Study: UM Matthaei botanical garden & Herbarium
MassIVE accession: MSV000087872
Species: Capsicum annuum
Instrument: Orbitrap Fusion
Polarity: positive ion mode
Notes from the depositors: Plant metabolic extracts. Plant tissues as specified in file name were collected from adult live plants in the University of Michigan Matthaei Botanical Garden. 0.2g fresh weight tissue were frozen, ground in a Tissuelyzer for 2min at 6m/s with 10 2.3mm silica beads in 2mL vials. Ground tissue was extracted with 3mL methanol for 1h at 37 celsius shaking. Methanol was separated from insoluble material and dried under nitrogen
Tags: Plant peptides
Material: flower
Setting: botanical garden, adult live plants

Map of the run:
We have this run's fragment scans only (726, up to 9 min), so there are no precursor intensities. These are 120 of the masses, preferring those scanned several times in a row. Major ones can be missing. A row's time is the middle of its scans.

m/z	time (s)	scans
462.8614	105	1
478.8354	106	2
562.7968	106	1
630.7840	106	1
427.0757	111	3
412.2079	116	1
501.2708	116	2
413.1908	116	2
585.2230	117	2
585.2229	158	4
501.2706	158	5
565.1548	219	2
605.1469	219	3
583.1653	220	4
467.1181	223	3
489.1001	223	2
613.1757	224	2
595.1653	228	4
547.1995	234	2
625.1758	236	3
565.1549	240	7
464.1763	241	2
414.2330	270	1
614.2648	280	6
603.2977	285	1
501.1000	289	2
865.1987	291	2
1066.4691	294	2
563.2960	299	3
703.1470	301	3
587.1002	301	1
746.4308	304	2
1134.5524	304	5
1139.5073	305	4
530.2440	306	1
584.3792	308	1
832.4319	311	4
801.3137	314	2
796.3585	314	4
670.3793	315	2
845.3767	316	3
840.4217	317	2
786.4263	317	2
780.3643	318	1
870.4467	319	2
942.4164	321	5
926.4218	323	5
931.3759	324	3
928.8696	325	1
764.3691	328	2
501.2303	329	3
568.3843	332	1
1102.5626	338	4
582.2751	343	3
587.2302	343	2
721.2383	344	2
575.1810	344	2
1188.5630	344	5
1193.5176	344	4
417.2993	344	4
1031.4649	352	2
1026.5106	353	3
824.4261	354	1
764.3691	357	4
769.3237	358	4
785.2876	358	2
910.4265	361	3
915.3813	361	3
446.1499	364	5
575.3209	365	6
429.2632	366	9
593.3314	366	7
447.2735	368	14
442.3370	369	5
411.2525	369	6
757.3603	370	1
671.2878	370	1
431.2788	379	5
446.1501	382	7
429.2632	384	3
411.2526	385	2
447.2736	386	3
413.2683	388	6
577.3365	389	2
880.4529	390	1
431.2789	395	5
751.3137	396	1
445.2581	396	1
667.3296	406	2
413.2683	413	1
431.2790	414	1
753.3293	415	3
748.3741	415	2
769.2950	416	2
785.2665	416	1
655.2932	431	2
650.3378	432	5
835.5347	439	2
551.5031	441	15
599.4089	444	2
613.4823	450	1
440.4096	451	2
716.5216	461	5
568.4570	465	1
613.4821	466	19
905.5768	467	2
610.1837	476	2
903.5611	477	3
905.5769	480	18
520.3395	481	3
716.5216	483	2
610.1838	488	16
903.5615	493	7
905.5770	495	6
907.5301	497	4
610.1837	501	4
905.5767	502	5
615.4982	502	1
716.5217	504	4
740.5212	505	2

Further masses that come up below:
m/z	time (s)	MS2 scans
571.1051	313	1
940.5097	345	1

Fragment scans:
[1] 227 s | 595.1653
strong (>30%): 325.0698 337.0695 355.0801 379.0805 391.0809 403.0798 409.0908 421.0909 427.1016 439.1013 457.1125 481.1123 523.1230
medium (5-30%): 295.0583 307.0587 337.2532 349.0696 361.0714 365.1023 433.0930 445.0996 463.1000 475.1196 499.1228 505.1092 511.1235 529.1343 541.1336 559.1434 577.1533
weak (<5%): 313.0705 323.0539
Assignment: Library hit: Vicenin 2; C27H30O15; [M+H]+; O=c1cc(-c2ccc(O)cc2)oc2c(C3OC(CO)C(O)C(O)C3O)c(O)c(C3OC(CO)C(O)C(O)C3O)c(O)c12.
Fragment ions:
313.0705 C17H13O6+
325.0698 C18H13O6+
337.0695 C19H13O6+
355.0801 C19H15O7+
365.1023 C21H17O6+
427.1016 C22H19O9+
433.0930 C24H17O8+
445.0996 C18H21O13+
457.1125 C23H21O10+
481.1123 C25H21O10+
499.1228 C25H23O11+
511.1235 C26H23O11+
523.1230 C27H23O11+
541.1336 C27H25O12+ (loss of 3 H2O)
559.1434 C27H27O13+ (loss of 2 H2O)

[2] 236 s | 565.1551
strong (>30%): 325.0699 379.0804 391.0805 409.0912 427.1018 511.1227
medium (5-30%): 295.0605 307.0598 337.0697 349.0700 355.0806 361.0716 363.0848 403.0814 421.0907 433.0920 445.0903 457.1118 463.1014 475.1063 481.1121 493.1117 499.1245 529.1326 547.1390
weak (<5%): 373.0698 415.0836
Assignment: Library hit: Isoschaftoside; C26H28O14; [M+H]+; O=c1cc(-c2ccc(O)cc2)oc2c(C3OC(CO)C(O)C(O)C3O)c(O)c(C3OCC(O)C(O)C3O)c(O)c12. Alternative with the same formula: Schaftoside (O=c1cc(-c2ccc(O)cc2)oc2c(C3OCC(O)C(O)C3O)c(O)c(C3OC(CO)C(O)C(O)C3O)c(O)c12).
Fragment ions:
295.0605 C17H11O5+
307.0598 C18H11O5+
325.0699 C18H13O6+
337.0697 C19H13O6+
355.0806 C19H15O7+
403.0814 C23H15O7+
415.0836 C24H15O7+
421.0907 C23H17O8+
427.1018 C22H19O9+
433.0920 C24H17O8+
445.0903 C25H17O8+
457.1118 C23H21O10+
463.1014 C25H19O9+
475.1063 C19H23O14+ (loss of C7H6)
481.1121 C25H21O10+
493.1117 C26H21O10+
499.1245 C25H23O11+
511.1227 C26H23O11+ (loss of 3 H2O)
529.1326 C26H25O12+ (loss of 2 H2O)

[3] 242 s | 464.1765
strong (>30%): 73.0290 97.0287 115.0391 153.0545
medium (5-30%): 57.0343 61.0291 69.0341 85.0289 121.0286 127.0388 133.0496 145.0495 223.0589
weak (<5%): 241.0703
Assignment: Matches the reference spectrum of Gaultherin. Formula C19H26O12, ion [M+NH4]+, structure COC(=O)c1ccccc1OC1OC(COC2OCC(O)C(O)C2O)C(O)C(O)C1O. Stereochemistry is not determined.
Fragment ions:
57.0343 C3H5O+
61.0291 C2H5O2+
69.0341 C4H5O+
73.0290 C3H5O2+
85.0289 C4H5O2+
97.0287 C5H5O2+
115.0391 C5H7O3+
121.0286 C7H5O2+
127.0388 C6H7O3+
133.0496 C5H9O4+
145.0495 C6H9O4+
153.0545 C8H9O3+
241.0703 C11H13O6+

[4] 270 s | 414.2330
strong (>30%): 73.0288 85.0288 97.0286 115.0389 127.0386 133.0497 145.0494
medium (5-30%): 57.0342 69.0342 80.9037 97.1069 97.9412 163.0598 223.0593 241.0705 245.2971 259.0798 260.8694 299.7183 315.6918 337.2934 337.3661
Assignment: [M+NH4]+ of C17H32O10; a weak lead is hexyl 6-O-pentopyranosylhexopyranoside, CCCCCCOC1OC(COC2OCC(O)C(O)C2O)C(O)C(O)C1O or something close to it.
Fragment ions:
57.0342 C3H5O+
69.0342 C4H5O+
73.0288 C3H5O2+
85.0288 C4H5O2+
97.0286 C5H5O2+
115.0389 C5H7O3+
127.0386 C6H7O3+
133.0497 C5H9O4+
145.0494 C6H9O4+
163.0598 C6H11O5+
223.0593 C11H11O5+
Structure candidates for C17H32O10 [M+NH4]+, most likely first:
hexyl 6-O-pentopyranosylhexopyranoside, CCCCCCOC1OC(COC2OCC(O)C(O)C2O)C(O)C(O)C1O: 42%
1-Hexanol arabinosylglucoside, CCCCCCOC1OC(COC2OC(CO)C(O)C2O)C(O)C(O)C1O: 9%
something else: 49%

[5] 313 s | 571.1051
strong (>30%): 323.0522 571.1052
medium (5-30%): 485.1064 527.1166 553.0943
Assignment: [M+Na]+ of C25H24O14; a weak lead is COc1c(OC2OC(COC(=O)CC(=O)O)C(O)C(O)C2O)cc2oc(-c3ccc(O)cc3)cc(=O)c2c1O or something close to it.
Fragment ions:
323.0522 C16H12NaO6+
485.1064 C22H22NaO11+ (loss of C3H2O3)
527.1166 C24H24NaO12+ (loss of CO2)
553.0943 C25H22NaO13+ (loss of H2O)
571.1052 C25H24NaO14+ precursor

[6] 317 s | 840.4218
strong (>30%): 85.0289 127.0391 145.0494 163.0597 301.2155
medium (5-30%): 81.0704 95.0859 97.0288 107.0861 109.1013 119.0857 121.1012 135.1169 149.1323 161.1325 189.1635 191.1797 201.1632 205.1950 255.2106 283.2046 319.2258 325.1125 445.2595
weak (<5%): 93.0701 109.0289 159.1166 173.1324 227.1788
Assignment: [M+NH4]+ of C38H62O19; a weak lead is CC1(C(=O)O)CCCC2(C)C3CCC4(OC5OC(CO)C(O)C(OC6OC(CO)C(O)C(O)C6O)C5OC5OC(CO)C(O)C(O)C5O)CC3(CCC12)CC4(C)O or something close to it.
Fragment ions:
81.0704 C6H9+
85.0289 C4H5O2+
93.0701 C7H9+
95.0859 C7H11+
97.0288 C5H5O2+
107.0861 C8H11+
109.0289 C6H5O2+
109.1013 C8H13+
119.0857 C9H11+
121.1012 C9H13+
127.0391 C6H7O3+
135.1169 C10H15+
145.0494 C6H9O4+
149.1323 C11H17+
159.1166 C12H15+
161.1325 C12H17+
163.0597 C6H11O5+
173.1324 C13H17+
189.1635 C14H21+
191.1797 C14H23+
201.1632 C15H21+
205.1950 C15H25+
227.1788 C17H23+
255.2106 C19H27+
283.2046 C20H27O+
301.2155 C20H29O2+
319.2258 C20H31O3+
325.1125 C12H21O10+
445.2595 C26H37O6+
Structure candidates for C38H62O19 [M+NH4]+, most likely first:
CC1(C(=O)O)CCCC2(C)C3CCC4(OC5OC(CO)C(O)C(OC6OC(CO)C(O)C(O)C6O)C5OC5OC(CO)C(O)C(O)C5O)CC3(CCC12)CC4(C)O: 22%
CC1(C(=O)OC2OC(CO)C(O)C(O)C2O)CCCC2(C)C3CCC4(OC5OC(CO)C(O)C(O)C5OC5OC(CO)C(O)C(O)C5O)CC3(CCC12)CC4(C)O: 14%
something else: 64%

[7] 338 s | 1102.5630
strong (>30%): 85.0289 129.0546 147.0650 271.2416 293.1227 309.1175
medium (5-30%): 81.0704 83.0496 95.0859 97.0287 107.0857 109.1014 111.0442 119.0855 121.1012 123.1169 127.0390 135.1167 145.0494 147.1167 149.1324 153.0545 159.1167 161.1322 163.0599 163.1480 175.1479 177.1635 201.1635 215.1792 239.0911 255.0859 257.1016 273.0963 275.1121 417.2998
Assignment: Capsianoside ii, C50H84O25, [M+NH4]+, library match (level 2). SMILES C=CC(C)(CCC=C(C)CCC=C(C)CCC=C(C)COC1OC(C)C(O)C(OC2OC(COC3OC(C)C(O)C(O)C3O)C(O)C(O)C2O)C1O)OC1OC(CO)C(O)C(O)C1OC1OC(CO)C(O)C(O)C1O Regioisomers cannot be ruled out by MS2.
Fragment ions:
81.0704 C6H9+
83.0496 C5H7O+
85.0289 C4H5O2+
95.0859 C7H11+
107.0857 C8H11+
109.1014 C8H13+
111.0442 C6H7O2+
119.0855 C9H11+
121.1012 C9H13+
123.1169 C9H15+
127.0390 C6H7O3+
129.0546 C6H9O3+
135.1167 C10H15+
145.0494 C6H9O4+
147.0650 C6H11O4+
147.1167 C11H15+
149.1324 C11H17+
153.0545 C8H9O3+
159.1167 C12H15+
161.1322 C12H17+
163.0599 C6H11O5+
163.1480 C12H19+
175.1479 C13H19+
177.1635 C13H21+
201.1635 C15H21+
215.1792 C16H23+
239.0911 C12H15O5+
255.0859 C12H15O6+
257.1016 C12H17O6+
271.2416 C20H31+
273.0963 C12H17O7+
275.1121 C12H19O7+
293.1227 C12H21O8+
309.1175 C12H21O9+
417.2998 C26H41O4+

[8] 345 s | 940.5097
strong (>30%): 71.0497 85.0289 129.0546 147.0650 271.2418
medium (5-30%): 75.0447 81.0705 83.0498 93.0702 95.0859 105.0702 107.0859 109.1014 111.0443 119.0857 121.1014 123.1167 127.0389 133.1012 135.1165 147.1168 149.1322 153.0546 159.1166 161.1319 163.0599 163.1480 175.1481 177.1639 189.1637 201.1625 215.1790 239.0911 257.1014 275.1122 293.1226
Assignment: [M+NH4]+ of C44H74O20: Hexsose-deoxyHexose + Hexsose-deoxyHexose + C20H32, C=CC(C)(CCC=C(C)CCC=C(C)CCC=C(C)COC1OC(COC2OC(C)C(O)C(O)C2O)C(O)C(O)C1O)OC1OC(CO)C(OC2OC(C)C(O)C(O)C2O)C(O)C1O, or an isomer much like it. Class: Prenol lipids.
Fragment ions:
71.0497 C4H7O+
75.0447 C3H7O2+
81.0705 C6H9+
83.0498 C5H7O+
85.0289 C4H5O2+
93.0702 C7H9+
95.0859 C7H11+
105.0702 C8H9+
107.0859 C8H11+
109.1014 C8H13+
111.0443 C6H7O2+
119.0857 C9H11+
121.1014 C9H13+
123.1167 C9H15+
127.0389 C6H7O3+
129.0546 C6H9O3+
133.1012 C10H13+
135.1165 C10H15+
147.0650 C6H11O4+
147.1168 C11H15+
149.1322 C11H17+
153.0546 C8H9O3+
159.1166 C12H15+
161.1319 C12H17+
163.0599 C6H11O5+
163.1480 C12H19+
175.1481 C13H19+
177.1639 C13H21+
189.1637 C14H21+
215.1790 C16H23+
239.0911 C12H15O5+
257.1014 C12H17O6+
271.2418 C20H31+
275.1122 C12H19O7+
293.1226 C12H21O8+

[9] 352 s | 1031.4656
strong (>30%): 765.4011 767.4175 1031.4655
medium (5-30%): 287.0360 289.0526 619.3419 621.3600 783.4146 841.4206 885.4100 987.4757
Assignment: Likely Nicotianoside IV, C=CC(C)(CCC=C(C)CCC=C(C)CCC=C(C)COC1OC(CO)C(OC2OC(C)C(O)C(O)C2O)C(O)C1O)OC1OC(COC(=O)CC(=O)O)C(OC2OC(C)C(O)C(O)C2O)C(O)C1O or a close isomer (C47H76O23, [M+Na]+).
Fragment ions:
289.0526 C9H14NaO9+
621.3600 C32H54NaO10+
765.4011 C38H62NaO14+
767.4175 C38H64NaO14+
885.4100 C41H66NaO19+
987.4757 C46H76NaO21+ (loss of CO2)
1031.4655 C47H76NaO23+ precursor

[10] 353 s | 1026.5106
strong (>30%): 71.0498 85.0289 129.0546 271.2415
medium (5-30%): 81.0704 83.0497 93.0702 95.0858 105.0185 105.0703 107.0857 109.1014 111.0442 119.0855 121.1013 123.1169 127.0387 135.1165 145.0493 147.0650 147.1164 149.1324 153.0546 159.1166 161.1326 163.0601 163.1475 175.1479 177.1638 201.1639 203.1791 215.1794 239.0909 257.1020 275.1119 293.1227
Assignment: Elutes with scan 9, and together they fit one molecule, C47H76O23, as [M+Na]+ there and [M+NH4]+ here. From this scan alone: [M+NH4]+ of C47H76O23; a weak lead is C=CC(C)(CCC=C(C)CCC=C(C)CCC=C(C)COC1OC(COC(=O)CC(=O)O)C(OC2OC(C)C(O)C(O)C2O)C(O)C1O)OC1OC(CO)C(OC2OC(C)C(O)C(O)C2O)C(O)C1O or something close to it.
Fragment ions:
71.0498 C4H7O+
81.0704 C6H9+
83.0497 C5H7O+
85.0289 C4H5O2+
93.0702 C7H9+
95.0858 C7H11+
105.0185 C3H5O4+
105.0703 C8H9+
107.0857 C8H11+
109.1014 C8H13+
111.0442 C6H7O2+
119.0855 C9H11+
121.1013 C9H13+
123.1169 C9H15+
127.0387 C6H7O3+
129.0546 C6H9O3+
135.1165 C10H15+
145.0493 C6H9O4+
147.0650 C6H11O4+
147.1164 C11H15+
149.1324 C11H17+
153.0546 C8H9O3+
159.1166 C12H15+
161.1326 C12H17+
163.0601 C6H11O5+
163.1475 C12H19+
175.1479 C13H19+
177.1638 C13H21+
201.1639 C15H21+
203.1791 C15H23+
215.1794 C16H23+
239.0909 C12H15O5+
257.1020 C12H17O6+
271.2415 C20H31+
275.1119 C12H19O7+
293.1227 C12H21O8+
Structure candidates for C47H76O23 [M+NH4]+, most likely first:
C=CC(C)(CCC=C(C)CCC=C(C)CCC=C(C)COC1OC(COC(=O)CC(=O)O)C(OC2OC(C)C(O)C(O)C2O)C(O)C1O)OC1OC(CO)C(OC2OC(C)C(O)C(O)C2O)C(O)C1O: 40%
Nicotianoside IV, C=CC(C)(CCC=C(C)CCC=C(C)CCC=C(C)COC1OC(CO)C(OC2OC(C)C(O)C(O)C2O)C(O)C1O)OC1OC(COC(=O)CC(=O)O)C(OC2OC(C)C(O)C(O)C2O)C(O)C1O: 14%
something else: 46%

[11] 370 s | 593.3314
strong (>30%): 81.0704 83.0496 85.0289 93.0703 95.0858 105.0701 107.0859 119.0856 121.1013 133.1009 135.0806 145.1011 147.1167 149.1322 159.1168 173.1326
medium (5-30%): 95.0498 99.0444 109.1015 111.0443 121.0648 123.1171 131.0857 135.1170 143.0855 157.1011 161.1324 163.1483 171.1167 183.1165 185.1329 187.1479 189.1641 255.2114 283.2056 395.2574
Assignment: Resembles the [M+H]+ spectrum of Monoglucuronylglycyrrhetinic acid (CC1(C(=O)O)CCC2(C)CCC3(C)C(=CC(=O)C4C5(C)CCC(OC6OC(C(=O)O)C(O)C(O)C6O)C(C)(C)C5CCC43C)C2C1, m/z 647.3790); the precursor differs by -C4H6. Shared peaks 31, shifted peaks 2. Likely C32H48O10, observed as [M+H]+. The scaffold is a hypothesis.
Fragment ions:
81.0704 C6H9+
85.0289 C4H5O2+
93.0703 C7H9+
95.0498 C6H7O+
95.0858 C7H11+
105.0701 C8H9+
107.0859 C8H11+
109.1015 C8H13+
119.0856 C9H11+
121.0648 C8H9O+
121.1013 C9H13+
123.1171 C9H15+
131.0857 C10H11+
133.1009 C10H13+
135.0806 C9H11O+
135.1170 C10H15+
143.0855 C11H11+
145.1011 C11H13+
147.1167 C11H15+
149.1322 C11H17+
157.1011 C12H13+
159.1168 C12H15+
161.1324 C12H17+
163.1483 C12H19+
171.1167 C13H15+
173.1326 C13H17+
185.1329 C14H17+
187.1479 C14H19+
189.1641 C14H21+

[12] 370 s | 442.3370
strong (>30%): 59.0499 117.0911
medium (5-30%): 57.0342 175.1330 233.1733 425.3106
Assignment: [M+NH4]+ of C21H44O8, probably PPG (7), CC(O)COC(C)COC(C)COC(C)COC(C)COC(C)COC(C)CO. Class: Organooxygen compounds.
Fragment ions:
57.0342 C3H5O+
59.0499 C3H7O+
117.0911 C6H13O2+
175.1330 C9H19O3+
425.3106 C21H45O8+ (loss of NH3)
Structure candidates for C21H44O8 [M+NH4]+, most likely first:
PPG (7), CC(O)COC(C)COC(C)COC(C)COC(C)COC(C)COC(C)CO: 86%
CC(O)COCC(C)OCC(C)OCC(C)OCC(C)OCC(C)OCC(C)O: 3%
something else: 11%

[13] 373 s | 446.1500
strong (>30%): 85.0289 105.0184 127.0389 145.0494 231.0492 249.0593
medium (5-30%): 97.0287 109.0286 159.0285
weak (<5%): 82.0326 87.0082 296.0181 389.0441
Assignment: Likely formula C15H24O14 ([M+NH4]+, ion C15H28NO14+). Class: Organooxygen compounds.
Fragment ions:
85.0289 C4H5O2+
87.0082 C3H3O3+
97.0287 C5H5O2+
105.0184 C3H5O4+
109.0286 C6H5O2+
127.0389 C6H7O3+
145.0494 C6H9O4+
159.0285 C6H7O5+
231.0492 C9H11O7+

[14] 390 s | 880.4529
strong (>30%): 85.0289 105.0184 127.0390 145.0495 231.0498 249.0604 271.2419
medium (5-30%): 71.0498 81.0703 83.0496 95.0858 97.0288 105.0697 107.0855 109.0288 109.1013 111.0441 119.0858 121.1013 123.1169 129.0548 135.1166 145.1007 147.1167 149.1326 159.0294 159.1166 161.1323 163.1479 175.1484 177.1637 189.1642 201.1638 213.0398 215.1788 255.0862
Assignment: Likely MalonylHexsose + Hexsose-deoxyHexose + C20H32, C=CC(C)(CCC=C(C)CCC=C(C)CCC=C(C)COC1OC(COC(=O)CC(=O)O)C(O)C(O)C1O)OC1OC(CO)C(OC2OC(C)C(O)C(O)C2O)C(O)C1O or a close isomer (C41H66O19, [M+NH4]+).
Fragment ions:
71.0498 C4H7O+
81.0703 C6H9+
83.0496 C5H7O+
85.0289 C4H5O2+
95.0858 C7H11+
97.0288 C5H5O2+
105.0184 C3H5O4+
105.0697 C8H9+
107.0855 C8H11+
109.0288 C6H5O2+
109.1013 C8H13+
111.0441 C6H7O2+
119.0858 C9H11+
121.1013 C9H13+
123.1169 C9H15+
127.0390 C6H7O3+
129.0548 C6H9O3+
135.1166 C10H15+
145.0495 C6H9O4+
145.1007 C11H13+
147.1167 C11H15+
149.1326 C11H17+
159.0294 C6H7O5+
159.1166 C12H15+
161.1323 C12H17+
163.1479 C12H19+
175.1484 C13H19+
177.1637 C13H21+
189.1642 C14H21+
201.1638 C15H21+
213.0398 C9H9O6+
215.1788 C16H23+
231.0498 C9H11O7+
249.0604 C9H13O8+
255.0862 C12H15O6+
271.2419 C20H31+

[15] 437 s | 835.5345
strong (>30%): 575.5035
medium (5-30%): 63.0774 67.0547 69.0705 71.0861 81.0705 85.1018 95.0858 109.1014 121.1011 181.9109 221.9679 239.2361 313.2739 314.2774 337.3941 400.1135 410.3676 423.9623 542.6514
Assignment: [M+H]+ of PI 34:2, C43H79O13P.
Fragment ions:
67.0547 C5H7+
69.0705 C5H9+
71.0861 C5H11+
81.0705 C6H9+
85.1018 C6H13+
95.0858 C7H11+
109.1014 C8H13+
121.1011 C9H13+
239.2361 C16H31O+
313.2739 C19H37O3+
575.5035 C37H67O4+

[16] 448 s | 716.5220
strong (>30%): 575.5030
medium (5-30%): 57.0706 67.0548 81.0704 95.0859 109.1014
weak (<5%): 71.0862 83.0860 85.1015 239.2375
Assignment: Fragments are those of a phosphatidylethanolamine. Mass fits PE 34:2, C39H74NO8P, as [M+H]+.
Fragment ions:
57.0706 C4H9+
67.0548 C5H7+
71.0862 C5H11+
81.0704 C6H9+
83.0860 C6H11+
85.1015 C6H13+
95.0859 C7H11+
109.1014 C8H13+
239.2375 C16H31O+
575.5030 C37H67O4+

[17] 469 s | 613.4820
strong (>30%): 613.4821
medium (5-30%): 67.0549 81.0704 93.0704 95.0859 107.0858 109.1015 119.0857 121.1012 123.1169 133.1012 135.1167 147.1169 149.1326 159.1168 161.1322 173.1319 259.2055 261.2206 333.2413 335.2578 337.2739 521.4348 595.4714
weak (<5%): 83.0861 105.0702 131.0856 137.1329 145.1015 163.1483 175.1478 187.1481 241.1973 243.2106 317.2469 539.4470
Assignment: Likely formula C39H64O5 ([M+H]+, ion C39H65O5+).
Fragment ions:
67.0549 C5H7+
81.0704 C6H9+
83.0861 C6H11+
93.0704 C7H9+
95.0859 C7H11+
105.0702 C8H9+
107.0858 C8H11+
109.1015 C8H13+
119.0857 C9H11+
121.1012 C9H13+
123.1169 C9H15+
131.0856 C10H11+
133.1012 C10H13+
135.1167 C10H15+
137.1329 C10H17+
145.1015 C11H13+
147.1169 C11H15+
149.1326 C11H17+
159.1168 C12H15+
161.1322 C12H17+
163.1483 C12H19+
173.1319 C13H17+
175.1478 C13H19+
187.1481 C14H19+
243.2106 C18H27+
259.2055 C18H27O+
261.2206 C18H29O+
317.2469 C21H33O2+
333.2413 C21H33O3+
335.2578 C21H35O3+
337.2739 C21H37O3+
521.4348 C36H57O2+ (loss of C3H8O3)
539.4470 C36H59O3+ (loss of C3H6O2)
595.4714 C39H63O4+ (loss of H2O)
613.4821 C39H65O5+ precursor

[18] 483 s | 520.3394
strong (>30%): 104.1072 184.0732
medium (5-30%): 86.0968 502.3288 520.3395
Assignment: [M+H]+ of LPC 18:2, C26H50NO7P (rule-based lipid annotation).
Fragment ions:
86.0968 C5H12N+
104.1072 C5H14NO+
184.0732 C5H15NO4P+
502.3288 C26H49NO6P+ (loss of H2O)
520.3395 C26H51NO7P+ precursor

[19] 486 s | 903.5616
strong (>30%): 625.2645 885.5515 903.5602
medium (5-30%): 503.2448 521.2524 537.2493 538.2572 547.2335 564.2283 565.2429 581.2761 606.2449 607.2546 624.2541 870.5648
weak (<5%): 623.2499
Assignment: [M+H]+ of C55H74N4O7; a weak lead is C=Cc1c(C)c2cc3nc(c4c5nc(cc6[nH]c(cc1[nH]2)c(C)c6CC)C(C)=C5C(=O)OC4(O)C(=O)OC)C(CCC(=O)OCC=C(C)CCCC(C)CCCC(C)CCCC(C)C)C3C or something close to it.
Fragment ions:
521.2524 C31H37O7+
537.2493 C32H33N4O4+
547.2335 C33H31N4O4+
565.2429 C33H33N4O5+
581.2761 C34H37N4O5+
607.2546 C35H35N4O6+
623.2499 C35H35N4O7+
625.2645 C35H37N4O7+
885.5515 C55H73N4O6+ (loss of H2O)
903.5602 C55H75N4O7+ precursor

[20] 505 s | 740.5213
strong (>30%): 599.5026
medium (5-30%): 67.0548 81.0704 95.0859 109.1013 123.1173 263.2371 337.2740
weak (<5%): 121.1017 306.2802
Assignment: Fragments are those of a phosphatidylethanolamine. Mass fits PE 36:4, C41H74NO8P, as [M+H]+.
Fragment ions:
67.0548 C5H7+
81.0704 C6H9+
95.0859 C7H11+
109.1013 C8H13+
121.1017 C9H13+
123.1173 C9H15+
263.2371 C18H31O+
306.2802 C20H36NO+
337.2740 C21H37O3+
599.5026 C39H67O4+

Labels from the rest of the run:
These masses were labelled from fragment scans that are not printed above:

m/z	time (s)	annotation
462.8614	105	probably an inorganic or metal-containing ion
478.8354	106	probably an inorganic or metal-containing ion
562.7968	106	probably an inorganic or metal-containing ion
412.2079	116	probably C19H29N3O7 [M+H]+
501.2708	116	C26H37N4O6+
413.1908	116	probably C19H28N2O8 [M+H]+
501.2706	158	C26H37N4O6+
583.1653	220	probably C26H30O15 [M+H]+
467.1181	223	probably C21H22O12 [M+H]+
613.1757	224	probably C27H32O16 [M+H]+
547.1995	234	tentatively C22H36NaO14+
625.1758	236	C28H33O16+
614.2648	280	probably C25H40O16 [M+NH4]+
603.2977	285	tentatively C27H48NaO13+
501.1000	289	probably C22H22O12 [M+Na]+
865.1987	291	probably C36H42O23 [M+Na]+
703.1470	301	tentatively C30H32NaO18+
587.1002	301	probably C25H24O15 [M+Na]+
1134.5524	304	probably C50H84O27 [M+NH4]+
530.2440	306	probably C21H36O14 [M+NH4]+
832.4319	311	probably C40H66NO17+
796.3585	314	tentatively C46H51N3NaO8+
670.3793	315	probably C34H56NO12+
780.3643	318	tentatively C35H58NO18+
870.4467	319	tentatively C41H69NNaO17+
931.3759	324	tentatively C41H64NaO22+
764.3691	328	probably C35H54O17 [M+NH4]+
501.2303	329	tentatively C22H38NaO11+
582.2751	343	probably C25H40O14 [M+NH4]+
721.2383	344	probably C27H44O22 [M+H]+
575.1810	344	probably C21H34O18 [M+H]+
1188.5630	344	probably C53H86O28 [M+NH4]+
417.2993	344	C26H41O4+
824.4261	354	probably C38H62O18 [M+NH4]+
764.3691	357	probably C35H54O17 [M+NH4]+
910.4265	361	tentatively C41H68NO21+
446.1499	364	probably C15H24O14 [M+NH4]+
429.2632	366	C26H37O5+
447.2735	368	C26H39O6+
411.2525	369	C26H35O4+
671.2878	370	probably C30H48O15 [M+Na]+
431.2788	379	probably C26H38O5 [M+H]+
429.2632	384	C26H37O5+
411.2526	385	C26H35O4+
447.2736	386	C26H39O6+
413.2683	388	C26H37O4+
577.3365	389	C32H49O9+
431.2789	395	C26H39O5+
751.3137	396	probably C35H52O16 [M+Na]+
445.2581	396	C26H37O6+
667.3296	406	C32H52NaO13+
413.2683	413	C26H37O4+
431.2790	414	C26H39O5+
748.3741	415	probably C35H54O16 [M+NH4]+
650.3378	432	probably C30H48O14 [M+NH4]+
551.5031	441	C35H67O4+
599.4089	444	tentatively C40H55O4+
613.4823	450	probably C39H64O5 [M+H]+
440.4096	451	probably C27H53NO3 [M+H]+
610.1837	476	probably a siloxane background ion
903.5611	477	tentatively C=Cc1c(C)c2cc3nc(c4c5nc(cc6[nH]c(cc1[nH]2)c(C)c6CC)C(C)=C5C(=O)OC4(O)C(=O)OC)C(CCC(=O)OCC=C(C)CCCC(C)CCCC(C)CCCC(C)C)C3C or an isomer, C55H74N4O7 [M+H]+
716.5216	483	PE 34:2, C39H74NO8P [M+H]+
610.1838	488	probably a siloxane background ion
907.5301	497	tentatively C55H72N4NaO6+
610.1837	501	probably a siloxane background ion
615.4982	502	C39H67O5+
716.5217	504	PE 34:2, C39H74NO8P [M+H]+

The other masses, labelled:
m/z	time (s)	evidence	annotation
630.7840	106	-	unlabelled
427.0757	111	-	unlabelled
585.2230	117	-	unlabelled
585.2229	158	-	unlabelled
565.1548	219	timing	probably [M+H-H2O]+ of the molecule that gives 583.1653 (C26H30O15)
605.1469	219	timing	probably [M+Na]+ of the molecule that gives 583.1653 (C26H30O15)
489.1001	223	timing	probably [M+Na]+ of the molecule that gives 467.1181 (C21H22O12)
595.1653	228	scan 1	putatively Vicenin 2, C27H30O15 [M+H]+
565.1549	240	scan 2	putatively Isoschaftoside or an isomer, C26H28O14 [M+H]+
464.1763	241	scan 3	putatively Gaultherin or an isomer, C19H26O12 [M+NH4]+
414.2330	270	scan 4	tentatively hexyl 6-O-pentopyranosylhexopyranoside or an isomer, C17H32O10 [M+NH4]+
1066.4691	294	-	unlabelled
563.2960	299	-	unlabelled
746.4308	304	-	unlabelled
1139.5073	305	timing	probably [M+Na]+ of the molecule that gives 1134.5524 (C50H84O27)
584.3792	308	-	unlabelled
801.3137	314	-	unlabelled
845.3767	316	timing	probably [M+Na]+ of the molecule that gives 840.4217 (C38H62O19)
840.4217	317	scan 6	tentatively CC1(C(=O)O)CCCC2(C)C3CCC4(OC5OC(CO)C(O)C(OC6OC(CO)C(O)C(O)C6O)C5OC5OC(CO)C(O)C(O)C5O)CC3(CCC12)CC4(C)O or an isomer, C38H62O19 [M+NH4]+
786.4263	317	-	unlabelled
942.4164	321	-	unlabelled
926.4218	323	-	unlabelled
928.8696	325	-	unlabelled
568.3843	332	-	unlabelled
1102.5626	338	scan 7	putatively Capsianoside ii or an isomer, C50H84O25 [M+NH4]+
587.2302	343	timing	probably [M+Na]+ of the molecule that gives 582.2751 (C25H40O14)
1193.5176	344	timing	probably [M+Na]+ of the molecule that gives 1188.5630 (C53H86O28)
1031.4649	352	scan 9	likely Nicotianoside IV or an isomer, C47H76O23 [M+Na]+
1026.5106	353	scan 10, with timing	tentatively C=CC(C)(CCC=C(C)CCC=C(C)CCC=C(C)COC1OC(COC(=O)CC(=O)O)C(OC2OC(C)C(O)C(O)C2O)C(O)C1O)OC1OC(CO)C(OC2OC(C)C(O)C(O)C2O)C(O)C1O or an isomer, C47H76O23 [M+NH4]+, though it may just be [M+NH4]+ of the molecule that gives 1031.4649 (likely Nicotianoside IV or an isomer)
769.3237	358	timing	probably [M+Na]+ of the molecule that gives 764.3691 (C35H54O17)
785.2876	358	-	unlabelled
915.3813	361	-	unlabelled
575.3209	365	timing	probably [M+H-H2O]+ of the molecule that gives 593.3314 (C32H48O10)
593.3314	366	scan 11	probably C32H48O10 [M+H]+
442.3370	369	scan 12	likely PPG (7), C21H44O8 [M+NH4]+, usually a lab contaminant
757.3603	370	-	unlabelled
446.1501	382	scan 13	probably C15H24O14 [M+NH4]+
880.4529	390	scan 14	likely MalonylHexsose + Hexsose-deoxyHexose + C20H32 or an isomer, C41H66O19 [M+NH4]+
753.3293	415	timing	probably [M+Na]+ of the molecule that gives 748.3741 (C35H54O16)
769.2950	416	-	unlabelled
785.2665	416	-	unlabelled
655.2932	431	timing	probably [M+Na]+ of the molecule that gives 650.3378 (C30H48O14)
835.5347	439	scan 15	PI 34:2, C43H79O13P [M+H]+
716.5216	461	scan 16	PE 34:2, C39H74NO8P [M+H]+
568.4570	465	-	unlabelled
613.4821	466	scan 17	probably C39H64O5 [M+H]+
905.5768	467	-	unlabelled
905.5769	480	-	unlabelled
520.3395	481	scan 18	LPC 18:2, C26H50NO7P [M+H]+
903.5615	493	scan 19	tentatively C=Cc1c(C)c2cc3nc(c4c5nc(cc6[nH]c(cc1[nH]2)c(C)c6CC)C(C)=C5C(=O)OC4(O)C(=O)OC)C(CCC(=O)OCC=C(C)CCCC(C)CCCC(C)CCCC(C)C)C3C or an isomer, C55H74N4O7 [M+H]+
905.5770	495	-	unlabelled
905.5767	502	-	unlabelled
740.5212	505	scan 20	PE 36:4, C41H74NO8P [M+H]+
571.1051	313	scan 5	tentatively COc1c(OC2OC(COC(=O)CC(=O)O)C(O)C(O)C2O)cc2oc(-c3ccc(O)cc3)cc(=O)c2c1O or an isomer, C25H24O14 [M+Na]+
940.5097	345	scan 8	Hexsose-deoxyHexose + Hexsose-deoxyHexose + C20H32 or an isomer, C44H74O20 [M+NH4]+

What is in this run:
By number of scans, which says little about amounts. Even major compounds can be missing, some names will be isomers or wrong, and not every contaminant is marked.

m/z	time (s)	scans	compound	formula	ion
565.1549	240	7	putatively Isoschaftoside or an isomer	C26H28O14	[M+H]+
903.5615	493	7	tentatively C=Cc1c(C)c2cc3nc(c4c5nc(cc6[nH]c(cc1[nH]2)c(C)c6CC)C(C)=C5C(=O)OC4(O)C(=O)OC)C(CCC(=O)OCC=C(C)CCCC(C)CCCC(C)CCCC(C)C)C3C or an isomer	C55H74N4O7	[M+H]+
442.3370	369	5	likely PPG (7), usually a lab contaminant	C21H44O8	[M+NH4]+
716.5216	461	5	PE 34:2	C39H74NO8P	[M+H]+
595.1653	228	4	putatively Vicenin 2	C27H30O15	[M+H]+
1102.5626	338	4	putatively Capsianoside ii or an isomer	C50H84O25	[M+NH4]+
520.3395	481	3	LPC 18:2	C26H50NO7P	[M+H]+
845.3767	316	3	tentatively CC1(C(=O)O)CCCC2(C)C3CCC4(OC5OC(CO)C(O)C(OC6OC(CO)C(O)C(O)C6O)C5OC5OC(CO)C(O)C(O)C5O)CC3(CCC12)CC4(C)O or an isomer	C38H62O19	probably [M+Na]+
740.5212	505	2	PE 36:4	C41H74NO8P	[M+H]+
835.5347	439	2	PI 34:2	C43H79O13P	[M+H]+
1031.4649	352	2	likely Nicotianoside IV or an isomer	C47H76O23	[M+Na]+
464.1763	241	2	putatively Gaultherin or an isomer	C19H26O12	[M+NH4]+
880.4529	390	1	likely MalonylHexsose + Hexsose-deoxyHexose + C20H32 or an isomer	C41H66O19	[M+NH4]+
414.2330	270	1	tentatively hexyl 6-O-pentopyranosylhexopyranoside or an isomer	C17H32O10	[M+NH4]+
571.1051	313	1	tentatively COc1c(OC2OC(COC(=O)CC(=O)O)C(O)C(O)C2O)cc2oc(-c3ccc(O)cc3)cc(=O)c2c1O or an isomer	C25H24O14	[M+Na]+
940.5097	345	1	Hexsose-deoxyHexose + Hexsose-deoxyHexose + C20H32 or an isomer	C44H74O20	[M+NH4]+